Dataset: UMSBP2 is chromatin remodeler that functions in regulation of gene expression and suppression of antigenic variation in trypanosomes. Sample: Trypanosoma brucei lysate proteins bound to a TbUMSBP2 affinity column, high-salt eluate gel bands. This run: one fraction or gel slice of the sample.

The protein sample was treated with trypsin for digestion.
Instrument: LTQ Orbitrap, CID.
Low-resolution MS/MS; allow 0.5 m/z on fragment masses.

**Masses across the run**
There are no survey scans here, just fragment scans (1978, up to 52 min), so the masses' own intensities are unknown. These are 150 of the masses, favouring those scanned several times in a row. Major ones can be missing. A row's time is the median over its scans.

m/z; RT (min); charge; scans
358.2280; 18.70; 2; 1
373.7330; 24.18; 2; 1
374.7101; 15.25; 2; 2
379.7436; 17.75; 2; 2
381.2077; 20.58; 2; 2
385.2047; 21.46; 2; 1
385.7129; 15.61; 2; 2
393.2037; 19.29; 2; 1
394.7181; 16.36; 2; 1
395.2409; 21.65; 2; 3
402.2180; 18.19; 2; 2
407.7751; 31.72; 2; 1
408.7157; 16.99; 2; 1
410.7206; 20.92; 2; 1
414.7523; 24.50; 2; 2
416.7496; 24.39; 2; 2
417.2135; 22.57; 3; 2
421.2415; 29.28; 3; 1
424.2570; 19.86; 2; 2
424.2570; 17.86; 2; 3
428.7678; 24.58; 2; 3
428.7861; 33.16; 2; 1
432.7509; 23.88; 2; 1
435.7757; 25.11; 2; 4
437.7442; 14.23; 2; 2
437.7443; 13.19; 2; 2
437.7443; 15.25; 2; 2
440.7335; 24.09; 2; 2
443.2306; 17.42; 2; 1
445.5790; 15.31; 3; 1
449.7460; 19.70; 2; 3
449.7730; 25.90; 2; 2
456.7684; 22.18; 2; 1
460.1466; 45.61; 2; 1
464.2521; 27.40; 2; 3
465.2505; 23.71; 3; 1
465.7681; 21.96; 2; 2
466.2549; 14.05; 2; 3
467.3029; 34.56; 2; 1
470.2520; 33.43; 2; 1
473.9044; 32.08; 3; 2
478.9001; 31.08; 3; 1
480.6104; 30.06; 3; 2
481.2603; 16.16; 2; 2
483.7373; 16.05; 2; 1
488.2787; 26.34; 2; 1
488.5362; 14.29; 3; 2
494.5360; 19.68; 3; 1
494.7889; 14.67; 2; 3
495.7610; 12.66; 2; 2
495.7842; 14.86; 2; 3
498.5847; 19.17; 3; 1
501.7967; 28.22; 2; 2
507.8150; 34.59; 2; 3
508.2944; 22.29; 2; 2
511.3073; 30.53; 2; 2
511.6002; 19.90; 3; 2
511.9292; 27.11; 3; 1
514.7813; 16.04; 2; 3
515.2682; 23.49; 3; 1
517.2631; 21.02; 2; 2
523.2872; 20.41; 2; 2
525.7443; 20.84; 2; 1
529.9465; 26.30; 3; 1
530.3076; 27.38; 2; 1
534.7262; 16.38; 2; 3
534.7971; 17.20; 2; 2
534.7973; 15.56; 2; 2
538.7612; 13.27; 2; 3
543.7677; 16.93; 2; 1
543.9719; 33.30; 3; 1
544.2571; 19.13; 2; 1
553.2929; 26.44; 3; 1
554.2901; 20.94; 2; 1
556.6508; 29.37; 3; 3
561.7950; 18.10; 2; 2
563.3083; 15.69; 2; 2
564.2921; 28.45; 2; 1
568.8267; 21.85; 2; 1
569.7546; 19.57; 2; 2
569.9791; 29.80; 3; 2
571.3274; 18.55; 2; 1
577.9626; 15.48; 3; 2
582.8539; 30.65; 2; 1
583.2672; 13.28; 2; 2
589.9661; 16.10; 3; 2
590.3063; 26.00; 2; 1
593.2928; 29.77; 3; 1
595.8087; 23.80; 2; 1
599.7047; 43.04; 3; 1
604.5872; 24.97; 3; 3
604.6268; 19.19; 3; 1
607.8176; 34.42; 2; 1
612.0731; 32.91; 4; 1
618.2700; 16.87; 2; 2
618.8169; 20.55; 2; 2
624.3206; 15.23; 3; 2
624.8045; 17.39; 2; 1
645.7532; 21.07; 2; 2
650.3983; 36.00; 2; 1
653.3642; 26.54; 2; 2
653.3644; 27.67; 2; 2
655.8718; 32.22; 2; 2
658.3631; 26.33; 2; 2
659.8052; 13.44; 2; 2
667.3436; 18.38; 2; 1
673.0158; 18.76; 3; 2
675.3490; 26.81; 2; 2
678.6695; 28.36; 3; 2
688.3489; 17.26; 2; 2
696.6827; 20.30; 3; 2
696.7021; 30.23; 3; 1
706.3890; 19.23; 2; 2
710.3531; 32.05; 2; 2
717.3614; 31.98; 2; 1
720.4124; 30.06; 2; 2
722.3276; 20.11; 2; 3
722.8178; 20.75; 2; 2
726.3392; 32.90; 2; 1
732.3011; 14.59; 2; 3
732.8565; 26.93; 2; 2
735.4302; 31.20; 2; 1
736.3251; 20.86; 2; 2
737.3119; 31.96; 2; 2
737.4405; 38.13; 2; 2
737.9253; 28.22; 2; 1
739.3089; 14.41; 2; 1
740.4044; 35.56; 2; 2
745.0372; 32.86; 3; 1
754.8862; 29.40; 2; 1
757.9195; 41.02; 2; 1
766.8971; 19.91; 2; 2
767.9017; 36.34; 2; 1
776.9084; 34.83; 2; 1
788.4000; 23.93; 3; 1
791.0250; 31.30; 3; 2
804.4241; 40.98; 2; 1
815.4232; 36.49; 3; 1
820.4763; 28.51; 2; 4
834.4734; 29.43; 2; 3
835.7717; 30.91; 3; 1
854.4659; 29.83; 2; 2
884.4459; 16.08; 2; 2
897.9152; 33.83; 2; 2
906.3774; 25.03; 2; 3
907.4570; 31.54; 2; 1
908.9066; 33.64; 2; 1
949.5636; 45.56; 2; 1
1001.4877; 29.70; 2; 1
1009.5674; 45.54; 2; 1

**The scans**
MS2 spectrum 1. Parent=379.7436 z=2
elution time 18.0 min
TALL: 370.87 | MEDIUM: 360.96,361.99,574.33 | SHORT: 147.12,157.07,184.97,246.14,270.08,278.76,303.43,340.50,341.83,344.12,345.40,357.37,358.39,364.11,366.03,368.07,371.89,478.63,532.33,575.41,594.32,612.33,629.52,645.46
Assignments: 147.12 is y1 +K; 574.33 is y5; 645.46 is y6 +A; 184.97 is b2 +LA; 612.33 is b6; 157.07 is a2; 370.87 is precursor-H2O^2; 575.41 is y5 isotope
Possible peptides:
  LATQVVK [95%]

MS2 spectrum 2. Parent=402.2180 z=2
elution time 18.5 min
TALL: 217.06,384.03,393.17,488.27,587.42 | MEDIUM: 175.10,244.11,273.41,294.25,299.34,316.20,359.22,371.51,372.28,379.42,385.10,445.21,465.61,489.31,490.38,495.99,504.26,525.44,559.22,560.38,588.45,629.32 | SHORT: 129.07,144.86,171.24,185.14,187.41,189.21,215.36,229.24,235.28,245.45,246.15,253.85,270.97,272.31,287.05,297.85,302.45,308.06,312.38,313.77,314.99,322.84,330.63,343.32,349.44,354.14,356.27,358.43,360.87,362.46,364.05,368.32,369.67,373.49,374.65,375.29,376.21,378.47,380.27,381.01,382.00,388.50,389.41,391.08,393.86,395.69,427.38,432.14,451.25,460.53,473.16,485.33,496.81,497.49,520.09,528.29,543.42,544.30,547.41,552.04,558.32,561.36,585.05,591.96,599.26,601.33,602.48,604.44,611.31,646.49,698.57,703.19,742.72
Assignments: 175.10 is y1 +R; 246.15 is y2 +A; 359.22 is y3 +I; 488.27 is y4 +E; 587.42 is y5 +V; 294.25 is y5^2; 217.06 is b2 +TD; 316.20 is b3 +V; 445.21 is b4 +E; 558.32 is b5 +I; 629.32 is b6 +A; 611.31 is b6-H2O; 393.17 is precursor-H2O^2; 489.31 is y4 isotope; 588.45 is y5 isotope
Possible peptides:
  TDVEIAR [95%]

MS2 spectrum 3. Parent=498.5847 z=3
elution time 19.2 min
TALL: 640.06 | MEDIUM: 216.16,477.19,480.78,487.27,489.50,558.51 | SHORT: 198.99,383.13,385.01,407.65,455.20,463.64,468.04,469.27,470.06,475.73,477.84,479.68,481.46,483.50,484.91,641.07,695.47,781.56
Assignments: 558.51 is y9^2; 640.06 is y10^2 +Y; 216.16 is b2 +SQ
Possible peptides:
  SQYEQLAEQNRK [60%]
  none of these [40%]

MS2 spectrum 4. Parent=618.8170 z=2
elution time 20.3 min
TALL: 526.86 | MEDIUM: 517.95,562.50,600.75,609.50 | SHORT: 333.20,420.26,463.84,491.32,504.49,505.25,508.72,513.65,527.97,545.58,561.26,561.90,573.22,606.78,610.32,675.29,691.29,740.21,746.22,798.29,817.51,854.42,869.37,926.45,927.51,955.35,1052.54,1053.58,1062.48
Assignments: 420.26 is y4; 854.42 is y8; 1052.54 is y10 +PT; 526.86 is y10^2; 817.51 is b8; 517.95 is y10-H2O^2; 1053.58 is y10 isotope
Possible peptides:
  LAPTYEAASTGR [99%]

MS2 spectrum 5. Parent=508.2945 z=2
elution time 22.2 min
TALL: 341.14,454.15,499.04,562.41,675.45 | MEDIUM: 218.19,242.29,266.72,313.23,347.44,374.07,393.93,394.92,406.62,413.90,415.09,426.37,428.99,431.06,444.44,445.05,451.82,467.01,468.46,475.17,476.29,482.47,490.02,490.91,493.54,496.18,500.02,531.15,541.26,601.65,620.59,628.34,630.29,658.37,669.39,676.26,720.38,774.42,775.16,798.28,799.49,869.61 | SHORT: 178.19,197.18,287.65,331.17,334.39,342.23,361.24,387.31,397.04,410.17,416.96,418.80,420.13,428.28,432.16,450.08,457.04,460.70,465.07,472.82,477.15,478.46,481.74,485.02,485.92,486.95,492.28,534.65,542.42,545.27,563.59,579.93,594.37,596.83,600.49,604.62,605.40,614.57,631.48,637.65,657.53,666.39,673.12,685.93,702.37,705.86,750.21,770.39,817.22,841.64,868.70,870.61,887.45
Assignments: 218.19 is y2 +AK; 475.17 is y4 +QE; 562.41 is y5 +S; 675.45 is y6 +I; 774.42 is y7 +V; 887.45 is y8 +L; 444.44 is y8^2; 341.14 is b4; 454.15 is b5 +I; 541.26 is b6 +S; 669.39 is b7 +Q; 798.28 is b8 +E; 869.61 is b9 +A; 658.37 is y6-NH3; 313.23 is a4; 499.04 is precursor-H2O^2; 476.29 is y4 isotope; 542.42 is b6 isotope; 563.59 is y5 isotope; 676.26 is y6 isotope; 870.61 is b9 isotope
Possible peptides:
  GALVISQEAK [99%]

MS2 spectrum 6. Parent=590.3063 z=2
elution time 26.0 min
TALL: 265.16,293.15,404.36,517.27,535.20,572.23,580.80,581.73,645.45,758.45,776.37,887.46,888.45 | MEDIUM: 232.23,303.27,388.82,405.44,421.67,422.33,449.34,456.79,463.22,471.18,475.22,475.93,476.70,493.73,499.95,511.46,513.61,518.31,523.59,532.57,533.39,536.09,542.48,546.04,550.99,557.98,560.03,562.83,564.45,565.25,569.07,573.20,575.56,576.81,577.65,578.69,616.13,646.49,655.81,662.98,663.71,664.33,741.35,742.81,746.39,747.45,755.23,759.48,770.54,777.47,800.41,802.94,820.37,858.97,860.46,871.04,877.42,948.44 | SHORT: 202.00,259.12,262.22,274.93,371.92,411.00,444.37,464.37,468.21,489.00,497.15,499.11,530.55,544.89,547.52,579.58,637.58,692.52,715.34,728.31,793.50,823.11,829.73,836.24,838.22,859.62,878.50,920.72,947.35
Assignments: 232.23 is y2 +GR; 303.27 is y3 +A; 404.36 is y4 +T; 517.27 is y5 +I; 645.45 is y6 +Q; 758.45 is y7 +L; 887.46 is y8 +E; 293.15 is b2 +YE; 535.20 is b4 +EL; 776.37 is b6 +QI; 877.42 is b7 +T; 948.44 is b8 +A; 860.46 is b7-NH3; 265.16 is a2; 581.73 is precursor-H2O^2; 405.44 is y4 isotope; 518.31 is y5 isotope; 536.09 is b4 isotope; 646.49 is y6 isotope; 759.48 is y7 isotope; 777.47 is b6 isotope; 878.50 is b7 isotope; 888.45 is y8 isotope
Possible peptides:
  YEELQITAGR [99%]

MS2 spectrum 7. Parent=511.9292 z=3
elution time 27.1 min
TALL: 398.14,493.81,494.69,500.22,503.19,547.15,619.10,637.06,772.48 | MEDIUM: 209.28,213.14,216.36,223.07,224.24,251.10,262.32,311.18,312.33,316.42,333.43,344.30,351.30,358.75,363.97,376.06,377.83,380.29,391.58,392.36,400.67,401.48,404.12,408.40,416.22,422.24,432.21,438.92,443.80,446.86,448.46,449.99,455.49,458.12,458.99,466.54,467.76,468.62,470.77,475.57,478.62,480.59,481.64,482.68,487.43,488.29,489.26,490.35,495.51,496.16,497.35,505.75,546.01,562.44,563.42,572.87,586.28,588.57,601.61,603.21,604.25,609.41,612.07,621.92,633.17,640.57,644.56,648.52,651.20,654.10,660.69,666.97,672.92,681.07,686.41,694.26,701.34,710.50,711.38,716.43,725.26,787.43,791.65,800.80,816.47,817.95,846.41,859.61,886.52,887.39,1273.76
Assignments: 432.21 is y4; 547.15 is y5 +D; 648.52 is y6 +T; 466.54 is y9^2 +LVA; 376.06 is b4; 603.21 is b6 +QV; 716.43 is b7 +L; 358.75 is b7^2; 408.40 is b8^2 +V; 886.52 is b9 +A; 443.80 is b9^2; 601.61 is b12^2 +TDV; 637.06 is b13^2 +A; 586.28 is b6-NH3; 604.25 is b6 isotope
Possible peptides:
  SGAC[Carbamidomethyl]QVLVATDVASR [99%]

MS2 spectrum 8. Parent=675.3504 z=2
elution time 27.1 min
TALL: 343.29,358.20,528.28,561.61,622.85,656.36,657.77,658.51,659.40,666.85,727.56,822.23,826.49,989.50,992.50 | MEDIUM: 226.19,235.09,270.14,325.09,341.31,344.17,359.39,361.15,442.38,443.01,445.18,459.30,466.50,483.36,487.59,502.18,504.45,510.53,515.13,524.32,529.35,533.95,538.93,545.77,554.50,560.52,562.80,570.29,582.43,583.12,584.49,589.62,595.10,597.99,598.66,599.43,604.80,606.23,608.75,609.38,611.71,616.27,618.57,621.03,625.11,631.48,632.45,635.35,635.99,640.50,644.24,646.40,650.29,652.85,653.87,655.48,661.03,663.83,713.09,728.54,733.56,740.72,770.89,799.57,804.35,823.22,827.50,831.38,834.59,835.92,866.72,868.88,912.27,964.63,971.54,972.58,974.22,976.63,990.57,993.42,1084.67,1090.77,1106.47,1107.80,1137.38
Assignments: 358.20 is y3 +NPK; 528.28 is y5 +GI; 599.43 is y6 +A; 656.36 is y7 +G; 727.56 is y8 +A; 826.49 is y9 +V; 989.50 is y10 +Y; 361.15 is b3 +C[Carbamidomethyl]SL; 524.32 is b4 +Y; 822.23 is b8; 992.50 is b10 +GI; 1106.47 is b11 +N; 226.19 is y2-H2O; 804.35 is b8-H2O; 359.39 is y3 isotope; 529.35 is y5 isotope; 728.54 is y8 isotope; 823.22 is b8 isotope; 827.50 is y9 isotope; 990.57 is y10 isotope; 993.42 is b10 isotope
Possible peptides:
  C[Carbamidomethyl]SLYVAGAGINPK [99%]

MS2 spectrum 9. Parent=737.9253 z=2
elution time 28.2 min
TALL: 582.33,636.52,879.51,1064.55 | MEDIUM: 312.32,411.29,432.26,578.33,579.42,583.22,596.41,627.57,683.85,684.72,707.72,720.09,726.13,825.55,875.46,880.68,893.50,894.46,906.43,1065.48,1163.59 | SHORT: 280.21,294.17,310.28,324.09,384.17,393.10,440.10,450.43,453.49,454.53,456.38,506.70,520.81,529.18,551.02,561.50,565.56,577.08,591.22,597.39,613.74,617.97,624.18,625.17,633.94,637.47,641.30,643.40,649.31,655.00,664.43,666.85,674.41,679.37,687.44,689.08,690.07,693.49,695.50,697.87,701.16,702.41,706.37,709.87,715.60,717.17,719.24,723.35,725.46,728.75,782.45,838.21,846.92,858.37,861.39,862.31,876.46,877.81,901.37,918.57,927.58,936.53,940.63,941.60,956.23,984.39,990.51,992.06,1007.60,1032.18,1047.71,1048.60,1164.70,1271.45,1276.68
Assignments: 582.33 is y6; 695.50 is y7 +I; 782.45 is y8 +S; 879.51 is y9 +P; 1007.60 is y10 +Q; 1064.55 is y11 +G; 1163.59 is y12 +V; 312.32 is b3 +TPI; 411.29 is b4 +V; 596.41 is b6 +GQ; 693.49 is b7 +P; 893.50 is b9 +SI; 578.33 is b6-H2O; 875.46 is b9-H2O; 579.42 is b6-H2O isotope; 583.22 is y6 isotope; 597.39 is b6 isotope; 880.68 is y9 isotope; 894.46 is b9 isotope; 1065.48 is y11 isotope; 1164.70 is y12 isotope
Possible peptides:
  TPIVGQPSIPGGPVR [99%]

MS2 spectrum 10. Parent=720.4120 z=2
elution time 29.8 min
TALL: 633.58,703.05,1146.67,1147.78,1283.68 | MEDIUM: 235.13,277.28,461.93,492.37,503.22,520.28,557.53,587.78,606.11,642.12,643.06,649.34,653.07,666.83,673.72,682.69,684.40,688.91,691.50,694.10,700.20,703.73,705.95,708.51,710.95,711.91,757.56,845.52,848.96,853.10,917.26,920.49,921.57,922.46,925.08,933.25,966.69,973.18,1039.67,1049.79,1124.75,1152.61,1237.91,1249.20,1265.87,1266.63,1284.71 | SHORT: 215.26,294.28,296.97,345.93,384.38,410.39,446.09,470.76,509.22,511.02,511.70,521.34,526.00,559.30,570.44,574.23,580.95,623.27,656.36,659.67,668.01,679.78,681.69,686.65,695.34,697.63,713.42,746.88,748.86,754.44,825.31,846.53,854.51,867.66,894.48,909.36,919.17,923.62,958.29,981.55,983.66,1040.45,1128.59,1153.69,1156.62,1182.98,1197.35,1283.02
Assignments: 757.56 is y7; 920.49 is y8 +Y; 1146.67 is y10 +PE; 1283.68 is y11 +H; 294.28 is b2 +RH; 520.28 is b4 +PE; 754.44 is b6 +YA; 1039.67 is b9 +VSV; 1152.61 is b10 +L; 570.44 is y5-NH3; 1128.59 is y10-H2O; 277.28 is b2-NH3; 503.22 is b4-NH3; 922.46 is b8-H2O; 492.37 is a4; 633.58 is b11^2 or y11-H2O^2; 521.34 is b4 isotope; 921.57 is y8 isotope; 923.62 is b8-H2O isotope; 1147.78 is y10 isotope; 1153.69 is b10 isotope; 1284.71 is y11 isotope
Possible peptides:
  RHPEYAVSVLLR [99%]

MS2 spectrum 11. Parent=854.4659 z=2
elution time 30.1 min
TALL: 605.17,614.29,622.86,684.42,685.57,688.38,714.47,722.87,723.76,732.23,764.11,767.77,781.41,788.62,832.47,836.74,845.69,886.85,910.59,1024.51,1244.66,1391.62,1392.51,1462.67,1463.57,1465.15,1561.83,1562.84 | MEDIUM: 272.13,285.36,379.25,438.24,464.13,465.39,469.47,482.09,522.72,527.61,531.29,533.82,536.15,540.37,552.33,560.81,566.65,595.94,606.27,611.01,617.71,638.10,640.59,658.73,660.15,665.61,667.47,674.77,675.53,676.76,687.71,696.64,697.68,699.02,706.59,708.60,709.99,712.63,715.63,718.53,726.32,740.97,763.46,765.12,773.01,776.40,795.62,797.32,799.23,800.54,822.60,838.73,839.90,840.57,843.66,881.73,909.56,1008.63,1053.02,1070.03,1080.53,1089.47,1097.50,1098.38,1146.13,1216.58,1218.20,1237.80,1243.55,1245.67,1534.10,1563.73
Assignments: 1024.51 is y9; 776.40 is y14^2; 684.42 is b6; 781.41 is b7 +P; 909.56 is b8 +Q; 1097.50 is b10 +ST; 1244.66 is b11 +F; 622.86 is b11^2; 1391.62 is b12 +F; 1462.67 is b13 +A; 1561.83 is b14 +V; 552.33 is b5-H2O; 763.46 is b7-H2O; 1080.53 is b10-NH3; 1216.58 is a11; 464.13 is y4 or y8^2; 845.69 is precursor-H2O^2; 685.57 is b6 isotope; 1245.67 is b11 isotope; 1392.51 is b12 isotope; 1463.57 is b13 isotope; 1562.84 is b14 isotope
Possible peptides:
  RQAITNPQSTFFAVK [99%]

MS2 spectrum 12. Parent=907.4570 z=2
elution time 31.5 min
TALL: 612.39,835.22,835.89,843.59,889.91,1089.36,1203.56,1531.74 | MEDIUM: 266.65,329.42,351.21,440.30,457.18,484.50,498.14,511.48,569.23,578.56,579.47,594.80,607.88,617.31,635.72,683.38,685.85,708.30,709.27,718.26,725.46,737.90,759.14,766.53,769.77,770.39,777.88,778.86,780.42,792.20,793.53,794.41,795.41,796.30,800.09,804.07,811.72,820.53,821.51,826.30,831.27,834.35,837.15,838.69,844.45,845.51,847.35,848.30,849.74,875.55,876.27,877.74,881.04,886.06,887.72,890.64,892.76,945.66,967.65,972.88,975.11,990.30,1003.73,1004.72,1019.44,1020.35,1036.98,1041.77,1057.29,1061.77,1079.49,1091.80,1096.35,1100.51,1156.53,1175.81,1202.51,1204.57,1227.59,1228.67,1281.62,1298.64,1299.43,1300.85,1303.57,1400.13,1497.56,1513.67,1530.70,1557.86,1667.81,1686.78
Assignments: 511.48 is y4; 612.39 is y5 +T; 725.46 is y6 +I; 838.69 is y7 +I; 967.65 is y8 +E; 484.50 is y8^2; 1096.35 is y9 +E; 1227.59 is y10 +M; 1298.64 is y11 +A; 778.86 is y13^2 +EE; 843.59 is y14^2 +E; 718.26 is b6; 847.35 is b7 +E; 1089.36 is b9 +EI; 1202.51 is b10 +I; 1303.57 is b11 +T; 1530.70 is b13 +NI; 1667.81 is b14 +H; 708.30 is y6-NH3; 820.53 is y7-H2O; 821.51 is y7-NH3; 1079.49 is y9-NH3; 1281.62 is y11-NH3; 498.14 is b4-H2O; 569.23 is b5-H2O; 1513.67 is b13-NH3; 834.35 is b14^2 or y14-H2O^2; 709.27 is y6-NH3 isotope; 1228.67 is y10 isotope; 1531.74 is b13 isotope
Possible peptides:
  KEEEAMEEIITNIHK [99%]

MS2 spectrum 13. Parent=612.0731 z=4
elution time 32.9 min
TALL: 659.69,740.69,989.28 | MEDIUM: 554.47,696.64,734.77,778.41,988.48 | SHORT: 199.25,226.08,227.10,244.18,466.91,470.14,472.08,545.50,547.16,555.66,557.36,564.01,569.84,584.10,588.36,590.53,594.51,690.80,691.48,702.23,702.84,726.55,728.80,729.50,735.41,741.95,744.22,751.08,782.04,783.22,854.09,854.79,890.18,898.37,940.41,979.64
Assignments: 466.91 is y8^2; 726.55 is y13^2; 988.48 is y19^2; 659.69 is y19^3; 740.69 is y21^3 +NE; 778.41 is y22^3 +I; 227.10 is b2 +II; 199.25 is a2
Possible peptides:
  IINEPTAAAIAYGLDKADEGKER [99%]

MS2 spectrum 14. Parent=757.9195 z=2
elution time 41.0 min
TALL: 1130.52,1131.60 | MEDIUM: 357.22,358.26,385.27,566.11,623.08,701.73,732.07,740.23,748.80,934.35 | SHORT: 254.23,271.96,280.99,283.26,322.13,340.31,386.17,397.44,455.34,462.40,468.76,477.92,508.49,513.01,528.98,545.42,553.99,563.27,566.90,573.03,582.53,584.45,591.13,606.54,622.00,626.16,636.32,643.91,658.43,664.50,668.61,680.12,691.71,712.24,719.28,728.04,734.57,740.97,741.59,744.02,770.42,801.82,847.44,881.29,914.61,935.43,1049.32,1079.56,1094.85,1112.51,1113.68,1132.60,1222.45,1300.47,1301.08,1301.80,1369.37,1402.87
Assignments: 847.44 is y7; 934.35 is y8 +S; 1130.52 is y10 +PV; 385.27 is b4; 668.61 is b7 +PVS; 1112.51 is y10-H2O; 254.23 is b3-H2O; 914.61 is b9-H2O; 357.22 is a4; 566.11 is y10^2 or y5-NH3; 748.80 is precursor-H2O^2; 386.17 is b4 isotope; 935.43 is y8 isotope; 1113.68 is y10-H2O isotope; 1131.60 is y10 isotope
Possible peptides:
  ITGLPVSTYFAAFK [99%]

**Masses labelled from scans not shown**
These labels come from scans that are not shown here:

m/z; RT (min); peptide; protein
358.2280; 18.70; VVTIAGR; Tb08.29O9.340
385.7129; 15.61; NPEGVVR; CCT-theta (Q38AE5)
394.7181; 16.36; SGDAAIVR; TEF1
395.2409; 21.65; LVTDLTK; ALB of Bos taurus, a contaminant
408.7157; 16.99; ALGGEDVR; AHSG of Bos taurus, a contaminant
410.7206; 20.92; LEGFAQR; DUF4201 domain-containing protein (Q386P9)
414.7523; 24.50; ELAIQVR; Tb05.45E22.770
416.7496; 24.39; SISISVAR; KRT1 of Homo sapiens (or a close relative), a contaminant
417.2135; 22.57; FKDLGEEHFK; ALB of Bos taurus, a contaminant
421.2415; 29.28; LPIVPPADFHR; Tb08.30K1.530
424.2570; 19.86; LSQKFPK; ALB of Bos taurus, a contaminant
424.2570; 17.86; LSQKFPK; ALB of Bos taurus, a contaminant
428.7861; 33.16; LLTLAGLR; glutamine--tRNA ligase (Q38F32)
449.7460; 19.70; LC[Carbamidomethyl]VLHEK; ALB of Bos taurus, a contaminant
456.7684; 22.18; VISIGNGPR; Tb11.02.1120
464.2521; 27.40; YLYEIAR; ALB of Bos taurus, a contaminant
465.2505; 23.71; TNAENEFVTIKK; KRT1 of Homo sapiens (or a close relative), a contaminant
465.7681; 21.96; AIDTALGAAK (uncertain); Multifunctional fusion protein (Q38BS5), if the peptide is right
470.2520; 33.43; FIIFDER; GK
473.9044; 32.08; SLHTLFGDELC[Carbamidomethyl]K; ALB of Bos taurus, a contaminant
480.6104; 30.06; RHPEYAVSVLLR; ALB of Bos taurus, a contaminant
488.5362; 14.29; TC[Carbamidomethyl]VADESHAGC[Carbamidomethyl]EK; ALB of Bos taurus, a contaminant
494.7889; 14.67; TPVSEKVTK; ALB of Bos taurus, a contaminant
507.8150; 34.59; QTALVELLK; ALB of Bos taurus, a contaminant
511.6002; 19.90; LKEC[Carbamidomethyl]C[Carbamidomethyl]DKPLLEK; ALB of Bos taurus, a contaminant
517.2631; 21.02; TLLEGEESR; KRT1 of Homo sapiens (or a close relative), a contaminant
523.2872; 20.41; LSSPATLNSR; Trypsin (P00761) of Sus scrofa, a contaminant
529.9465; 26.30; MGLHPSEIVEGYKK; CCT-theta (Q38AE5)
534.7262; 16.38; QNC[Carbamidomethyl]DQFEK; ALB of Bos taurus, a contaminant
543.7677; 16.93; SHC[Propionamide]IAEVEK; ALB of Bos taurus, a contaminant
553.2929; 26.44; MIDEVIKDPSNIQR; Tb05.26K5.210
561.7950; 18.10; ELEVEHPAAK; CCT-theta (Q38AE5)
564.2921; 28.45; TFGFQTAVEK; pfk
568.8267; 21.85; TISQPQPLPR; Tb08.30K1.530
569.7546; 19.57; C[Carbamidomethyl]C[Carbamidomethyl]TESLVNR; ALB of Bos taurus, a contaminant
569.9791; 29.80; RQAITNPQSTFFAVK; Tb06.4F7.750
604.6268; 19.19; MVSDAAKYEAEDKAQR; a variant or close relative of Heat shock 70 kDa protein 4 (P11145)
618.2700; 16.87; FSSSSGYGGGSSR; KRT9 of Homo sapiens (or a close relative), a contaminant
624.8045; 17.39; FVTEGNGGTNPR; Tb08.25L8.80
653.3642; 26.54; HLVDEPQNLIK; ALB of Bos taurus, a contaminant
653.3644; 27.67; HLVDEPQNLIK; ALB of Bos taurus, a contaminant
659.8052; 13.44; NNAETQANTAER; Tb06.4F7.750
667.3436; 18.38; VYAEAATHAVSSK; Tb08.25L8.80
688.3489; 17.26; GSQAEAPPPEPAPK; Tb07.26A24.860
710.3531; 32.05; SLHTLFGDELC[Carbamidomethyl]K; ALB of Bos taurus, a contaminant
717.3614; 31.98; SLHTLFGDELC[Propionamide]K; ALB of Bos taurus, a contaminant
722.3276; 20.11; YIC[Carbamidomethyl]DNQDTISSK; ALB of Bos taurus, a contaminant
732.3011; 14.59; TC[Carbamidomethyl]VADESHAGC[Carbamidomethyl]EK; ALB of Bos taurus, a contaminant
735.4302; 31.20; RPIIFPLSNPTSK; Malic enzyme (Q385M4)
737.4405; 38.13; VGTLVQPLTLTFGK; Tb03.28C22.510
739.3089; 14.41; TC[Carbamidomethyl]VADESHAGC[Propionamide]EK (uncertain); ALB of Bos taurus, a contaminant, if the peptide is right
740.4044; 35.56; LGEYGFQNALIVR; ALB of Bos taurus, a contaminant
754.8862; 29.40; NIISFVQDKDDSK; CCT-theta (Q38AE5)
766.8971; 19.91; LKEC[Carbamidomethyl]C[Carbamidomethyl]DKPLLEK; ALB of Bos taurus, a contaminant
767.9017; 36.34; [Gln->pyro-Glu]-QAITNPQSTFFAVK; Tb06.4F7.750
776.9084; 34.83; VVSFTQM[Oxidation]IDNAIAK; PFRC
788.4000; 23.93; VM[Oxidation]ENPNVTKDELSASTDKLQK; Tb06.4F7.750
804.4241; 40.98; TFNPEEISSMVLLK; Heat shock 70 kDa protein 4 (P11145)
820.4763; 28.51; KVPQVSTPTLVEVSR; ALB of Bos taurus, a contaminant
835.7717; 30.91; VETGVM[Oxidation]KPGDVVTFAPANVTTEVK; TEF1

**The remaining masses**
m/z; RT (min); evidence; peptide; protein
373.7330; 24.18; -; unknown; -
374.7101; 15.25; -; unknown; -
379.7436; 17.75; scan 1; LATQVVK; T-complex protein 1 subunit epsilon (Q382B2)
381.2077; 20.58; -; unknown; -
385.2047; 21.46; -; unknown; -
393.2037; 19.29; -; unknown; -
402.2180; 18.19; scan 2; TDVEIAR; Tb08.30K1.530
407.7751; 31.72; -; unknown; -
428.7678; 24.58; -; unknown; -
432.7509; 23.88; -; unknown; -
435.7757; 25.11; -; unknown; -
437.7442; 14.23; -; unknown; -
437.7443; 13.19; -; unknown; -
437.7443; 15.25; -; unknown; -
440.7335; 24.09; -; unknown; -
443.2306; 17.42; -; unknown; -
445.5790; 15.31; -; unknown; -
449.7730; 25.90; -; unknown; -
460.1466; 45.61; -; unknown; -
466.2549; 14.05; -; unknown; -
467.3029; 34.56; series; likely a PEG-type polymer or detergent, in a series with steps of C2H4O; -
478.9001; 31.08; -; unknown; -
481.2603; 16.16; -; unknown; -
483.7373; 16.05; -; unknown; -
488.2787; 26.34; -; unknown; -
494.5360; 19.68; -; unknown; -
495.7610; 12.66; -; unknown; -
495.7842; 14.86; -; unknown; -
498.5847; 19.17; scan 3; SQYEQLAEQNRK (uncertain); KRT10 of Homo sapiens (or a close relative), a contaminant, if the peptide is right
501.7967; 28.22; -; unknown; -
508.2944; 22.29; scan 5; GALVISQEAK; pfk
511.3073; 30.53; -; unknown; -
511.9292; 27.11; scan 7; SGAC[Carbamidomethyl]QVLVATDVASR; Probable eukaryotic initiation factor 4A (Q388E8)
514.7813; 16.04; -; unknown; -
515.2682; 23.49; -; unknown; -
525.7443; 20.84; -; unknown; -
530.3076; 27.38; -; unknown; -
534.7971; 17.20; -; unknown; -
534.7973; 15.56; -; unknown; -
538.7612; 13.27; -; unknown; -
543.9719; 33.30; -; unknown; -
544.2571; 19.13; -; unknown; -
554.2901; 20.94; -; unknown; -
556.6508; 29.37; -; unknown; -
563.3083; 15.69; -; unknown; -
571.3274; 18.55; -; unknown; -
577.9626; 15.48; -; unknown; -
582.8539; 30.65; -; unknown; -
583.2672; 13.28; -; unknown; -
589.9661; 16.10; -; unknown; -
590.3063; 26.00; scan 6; YEELQITAGR; KRT1 of Homo sapiens (or a close relative), a contaminant
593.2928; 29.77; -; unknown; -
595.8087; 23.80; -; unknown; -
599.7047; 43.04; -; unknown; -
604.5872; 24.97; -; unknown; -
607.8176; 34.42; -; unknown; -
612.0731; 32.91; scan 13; IINEPTAAAIAYGLDKADEGKER; Heat shock 70 kDa protein 4 (P11145)
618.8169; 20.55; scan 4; LAPTYEAASTGR; Tb03.28C22.510
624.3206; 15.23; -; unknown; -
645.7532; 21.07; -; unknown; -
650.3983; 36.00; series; likely a PEG-type polymer or detergent, in a series with steps of C2H4O; -
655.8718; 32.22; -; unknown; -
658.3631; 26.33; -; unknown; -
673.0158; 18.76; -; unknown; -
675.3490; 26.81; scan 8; C[Carbamidomethyl]SLYVAGAGINPK; Malic enzyme (Q385M4)
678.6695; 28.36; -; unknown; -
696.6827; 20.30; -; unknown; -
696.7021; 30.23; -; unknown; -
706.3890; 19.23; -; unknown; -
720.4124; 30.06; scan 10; RHPEYAVSVLLR; ALB of Bos taurus, a contaminant
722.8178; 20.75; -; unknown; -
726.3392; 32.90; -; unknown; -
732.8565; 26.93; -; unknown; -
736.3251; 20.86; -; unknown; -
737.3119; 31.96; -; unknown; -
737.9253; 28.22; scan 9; TPIVGQPSIPGGPVR; AHSG of Bos taurus, a contaminant
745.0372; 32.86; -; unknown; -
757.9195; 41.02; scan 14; ITGLPVSTYFAAFK; GK
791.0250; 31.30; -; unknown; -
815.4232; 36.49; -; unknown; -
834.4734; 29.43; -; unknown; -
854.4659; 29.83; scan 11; RQAITNPQSTFFAVK; Tb06.4F7.750
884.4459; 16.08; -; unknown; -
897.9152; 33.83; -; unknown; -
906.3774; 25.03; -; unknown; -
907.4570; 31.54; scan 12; KEEEAMEEIITNIHK; CCT-theta (Q38AE5)
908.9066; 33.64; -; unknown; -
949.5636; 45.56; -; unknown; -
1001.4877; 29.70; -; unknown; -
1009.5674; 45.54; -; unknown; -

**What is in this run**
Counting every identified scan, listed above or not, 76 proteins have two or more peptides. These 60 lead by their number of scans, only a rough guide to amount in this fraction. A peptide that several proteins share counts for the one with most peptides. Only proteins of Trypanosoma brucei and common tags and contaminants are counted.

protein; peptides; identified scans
Albumin (ALB, P02769, Bos taurus), a common contaminant; 57; 155
Carnitine O-acetyltransferase, mitochondrial (Tb03.28C22.510, Q57WC6); 34; 52
CCT-theta (Tb10.6k15.2330, Q38AE5); 29; 52
Heat shock 70 kDa protein, mitochondrial, putative (Tb06.4F7.750, Q585X3); 28; 51
Stress-induced protein sti1, putative (Tb05.26K5.210, Q57ZX0); 31; 50
Keratin, type II cytoskeletal 1 (KRT1, P04264, Homo sapiens), a common contaminant; 30; 46
Heat shock 70 kDa protein 4 (P11145); 22; 39
T-complex protein 1 subunit epsilon (Tb11.01.5860, Q382B2); 25; 35
glutamate--tRNA ligase (Tb06.26G9.450, Q587C5); 26; 34
Lysine--tRNA ligase (Tb08.29O9.340, Q580G3); 22; 27
Probable eukaryotic initiation factor 4A (Tb10.61.2130, Q388E8); 20; 27
Adenylosuccinate synthetase (Tb11.02.1120, Q386E7); 20; 26
Nuclear segregation protein (Tb10.61.2670, Q388I7); 17; 26
Elongation factor 1-alpha 1 (TEF1, P86934); 15; 23
Keratin, type I cytoskeletal 9 (KRT9, P35527, Homo sapiens), a common contaminant; 14; 21
aspartate--tRNA ligase (Tb06.28P18.1030, Q585M3); 14; 20
Paraflagellar rod component (Tb08.30K1.530, Q57TU7); 17; 19
PX domain-containing protein (Tb07.26A24.860, Q57X66); 14; 19
Keratin, type I cytoskeletal 10 (KRT10, P13645, Homo sapiens), a common contaminant; 17; 18
Keratin, type II cytoskeletal 2 epidermal (KRT2, P35908, Homo sapiens), a common contaminant; 15; 16
Elongation factor 2 (Tb10.70.2650, Q38BE4); 15; 16
Trypsin (P00761, Sus scrofa), a common contaminant; 4; 16
glutamine--tRNA ligase (Tb09.160.3730, Q38F32); 12; 15
Glucose-6-phosphate 1-dehydrogenase (Tb10.70.5200, Q38BZ6); 13; 14
Paraflagellar rod component, putative (Tb11.01.5100, Q382I7); 13; 13
73 kDa paraflagellar rod protein (PFRC, Q26789); 10; 12
Uncharacterized protein (Tb07.22O10.840, Q57XL0); 10; 12
Uncharacterized protein (Tb10.61.2850, Q388J6); 9; 12
ATP-dependent 6-phosphofructokinase (pfk, O15648); 10; 11
Probable eukaryotic initiation factor 4A (Tb09.211.3510, Q38DF6); 10; 11
Chaperonin HSP60, mitochondrial (HSP60, Q37683); 9; 9
Dynamin, putative (Tb03.48K5.360, Q582Q9); 9; 9
Phosphoacetylglucosamine mutase (Tb08.25L8.80, Q57XH7); 7; 9
CS domain-containing protein (Tb11.01.3290, Q383D2); 8; 8
Uncharacterized protein (Tb11.01.3190, Q383E0); 8; 8
69 kDa paraflagellar rod protein (PFRA, P22225); 7; 8
Glucose-regulated protein 78, putative (Tb11.02.5450, Q384Q5); 7; 8
Heat shock 70 kDa protein, putative (Tb07.29K4.620, Q57VR7); 7; 7
DUF4201 domain-containing protein (Tb11.02.0210, Q386P9); 7; 7
Polyadenylate-binding protein (Tb09.211.2150, Q38DU2); 6; 7
Uncharacterized protein (Tb07.22O10.180, Q57XQ0); 6; 7
Alpha-2-HS-glycoprotein (AHSG, P12763, Bos taurus), a common contaminant; 5; 7
Microtubule-associated protein 2 (Tb10.v4.0052, Q4FKN8); 4; 7
Pyruvate kinase 1 (PYK1, P30615) (or a close relative); 6; 6
Cilia- and flagella-associated protein 52 (Tb11.02.5550, Q384Q0); 6; 6
Adenosylhomocysteinase (Tb11.01.1350, Q383X0); 6; 6
RNA helicase (Tb05.45E22.770, Q57Z07); 5; 6
Serine/threonine-protein phosphatase 4 regulatory subunit 1 (Tb10.05.0170, Q388Q3); 5; 6
Tubulin alpha chain (TB927.1.2340, Q4GYY5); 5; 6
threonine--tRNA ligase (Tb05.28F8.150, Q57W54); 5; 5
Ribonuclease, putative (Tb09.211.4350, Q38D76); 5; 5
fumarate hydratase (Tb03.26J7.860, Q580J2); 5; 5
Malic enzyme (Tb11.02.3120, Q385M4); 5; 5
Tubulin beta chain (TB927.1.2330, Q4GYY6); 5; 5
Multifunctional fusion protein (Tb10.70.4280, Q38BS5); 4; 5
NADPH--hemoprotein reductase (Tb11.02.5420, Q384R3); 4; 4
U-box domain-containing protein (Tb03.25B21.20, Q57XK6); 4; 4
EF-hand domain-containing protein (Tb11.02.0170, Q386Q3); 4; 4
Present in the outer mitochondrial membrane proteome 10 (Tb11.01.4740, Q382L8); 4; 4
Methyltransferase (Tb07.15M23.210, Q57Y67); 4; 4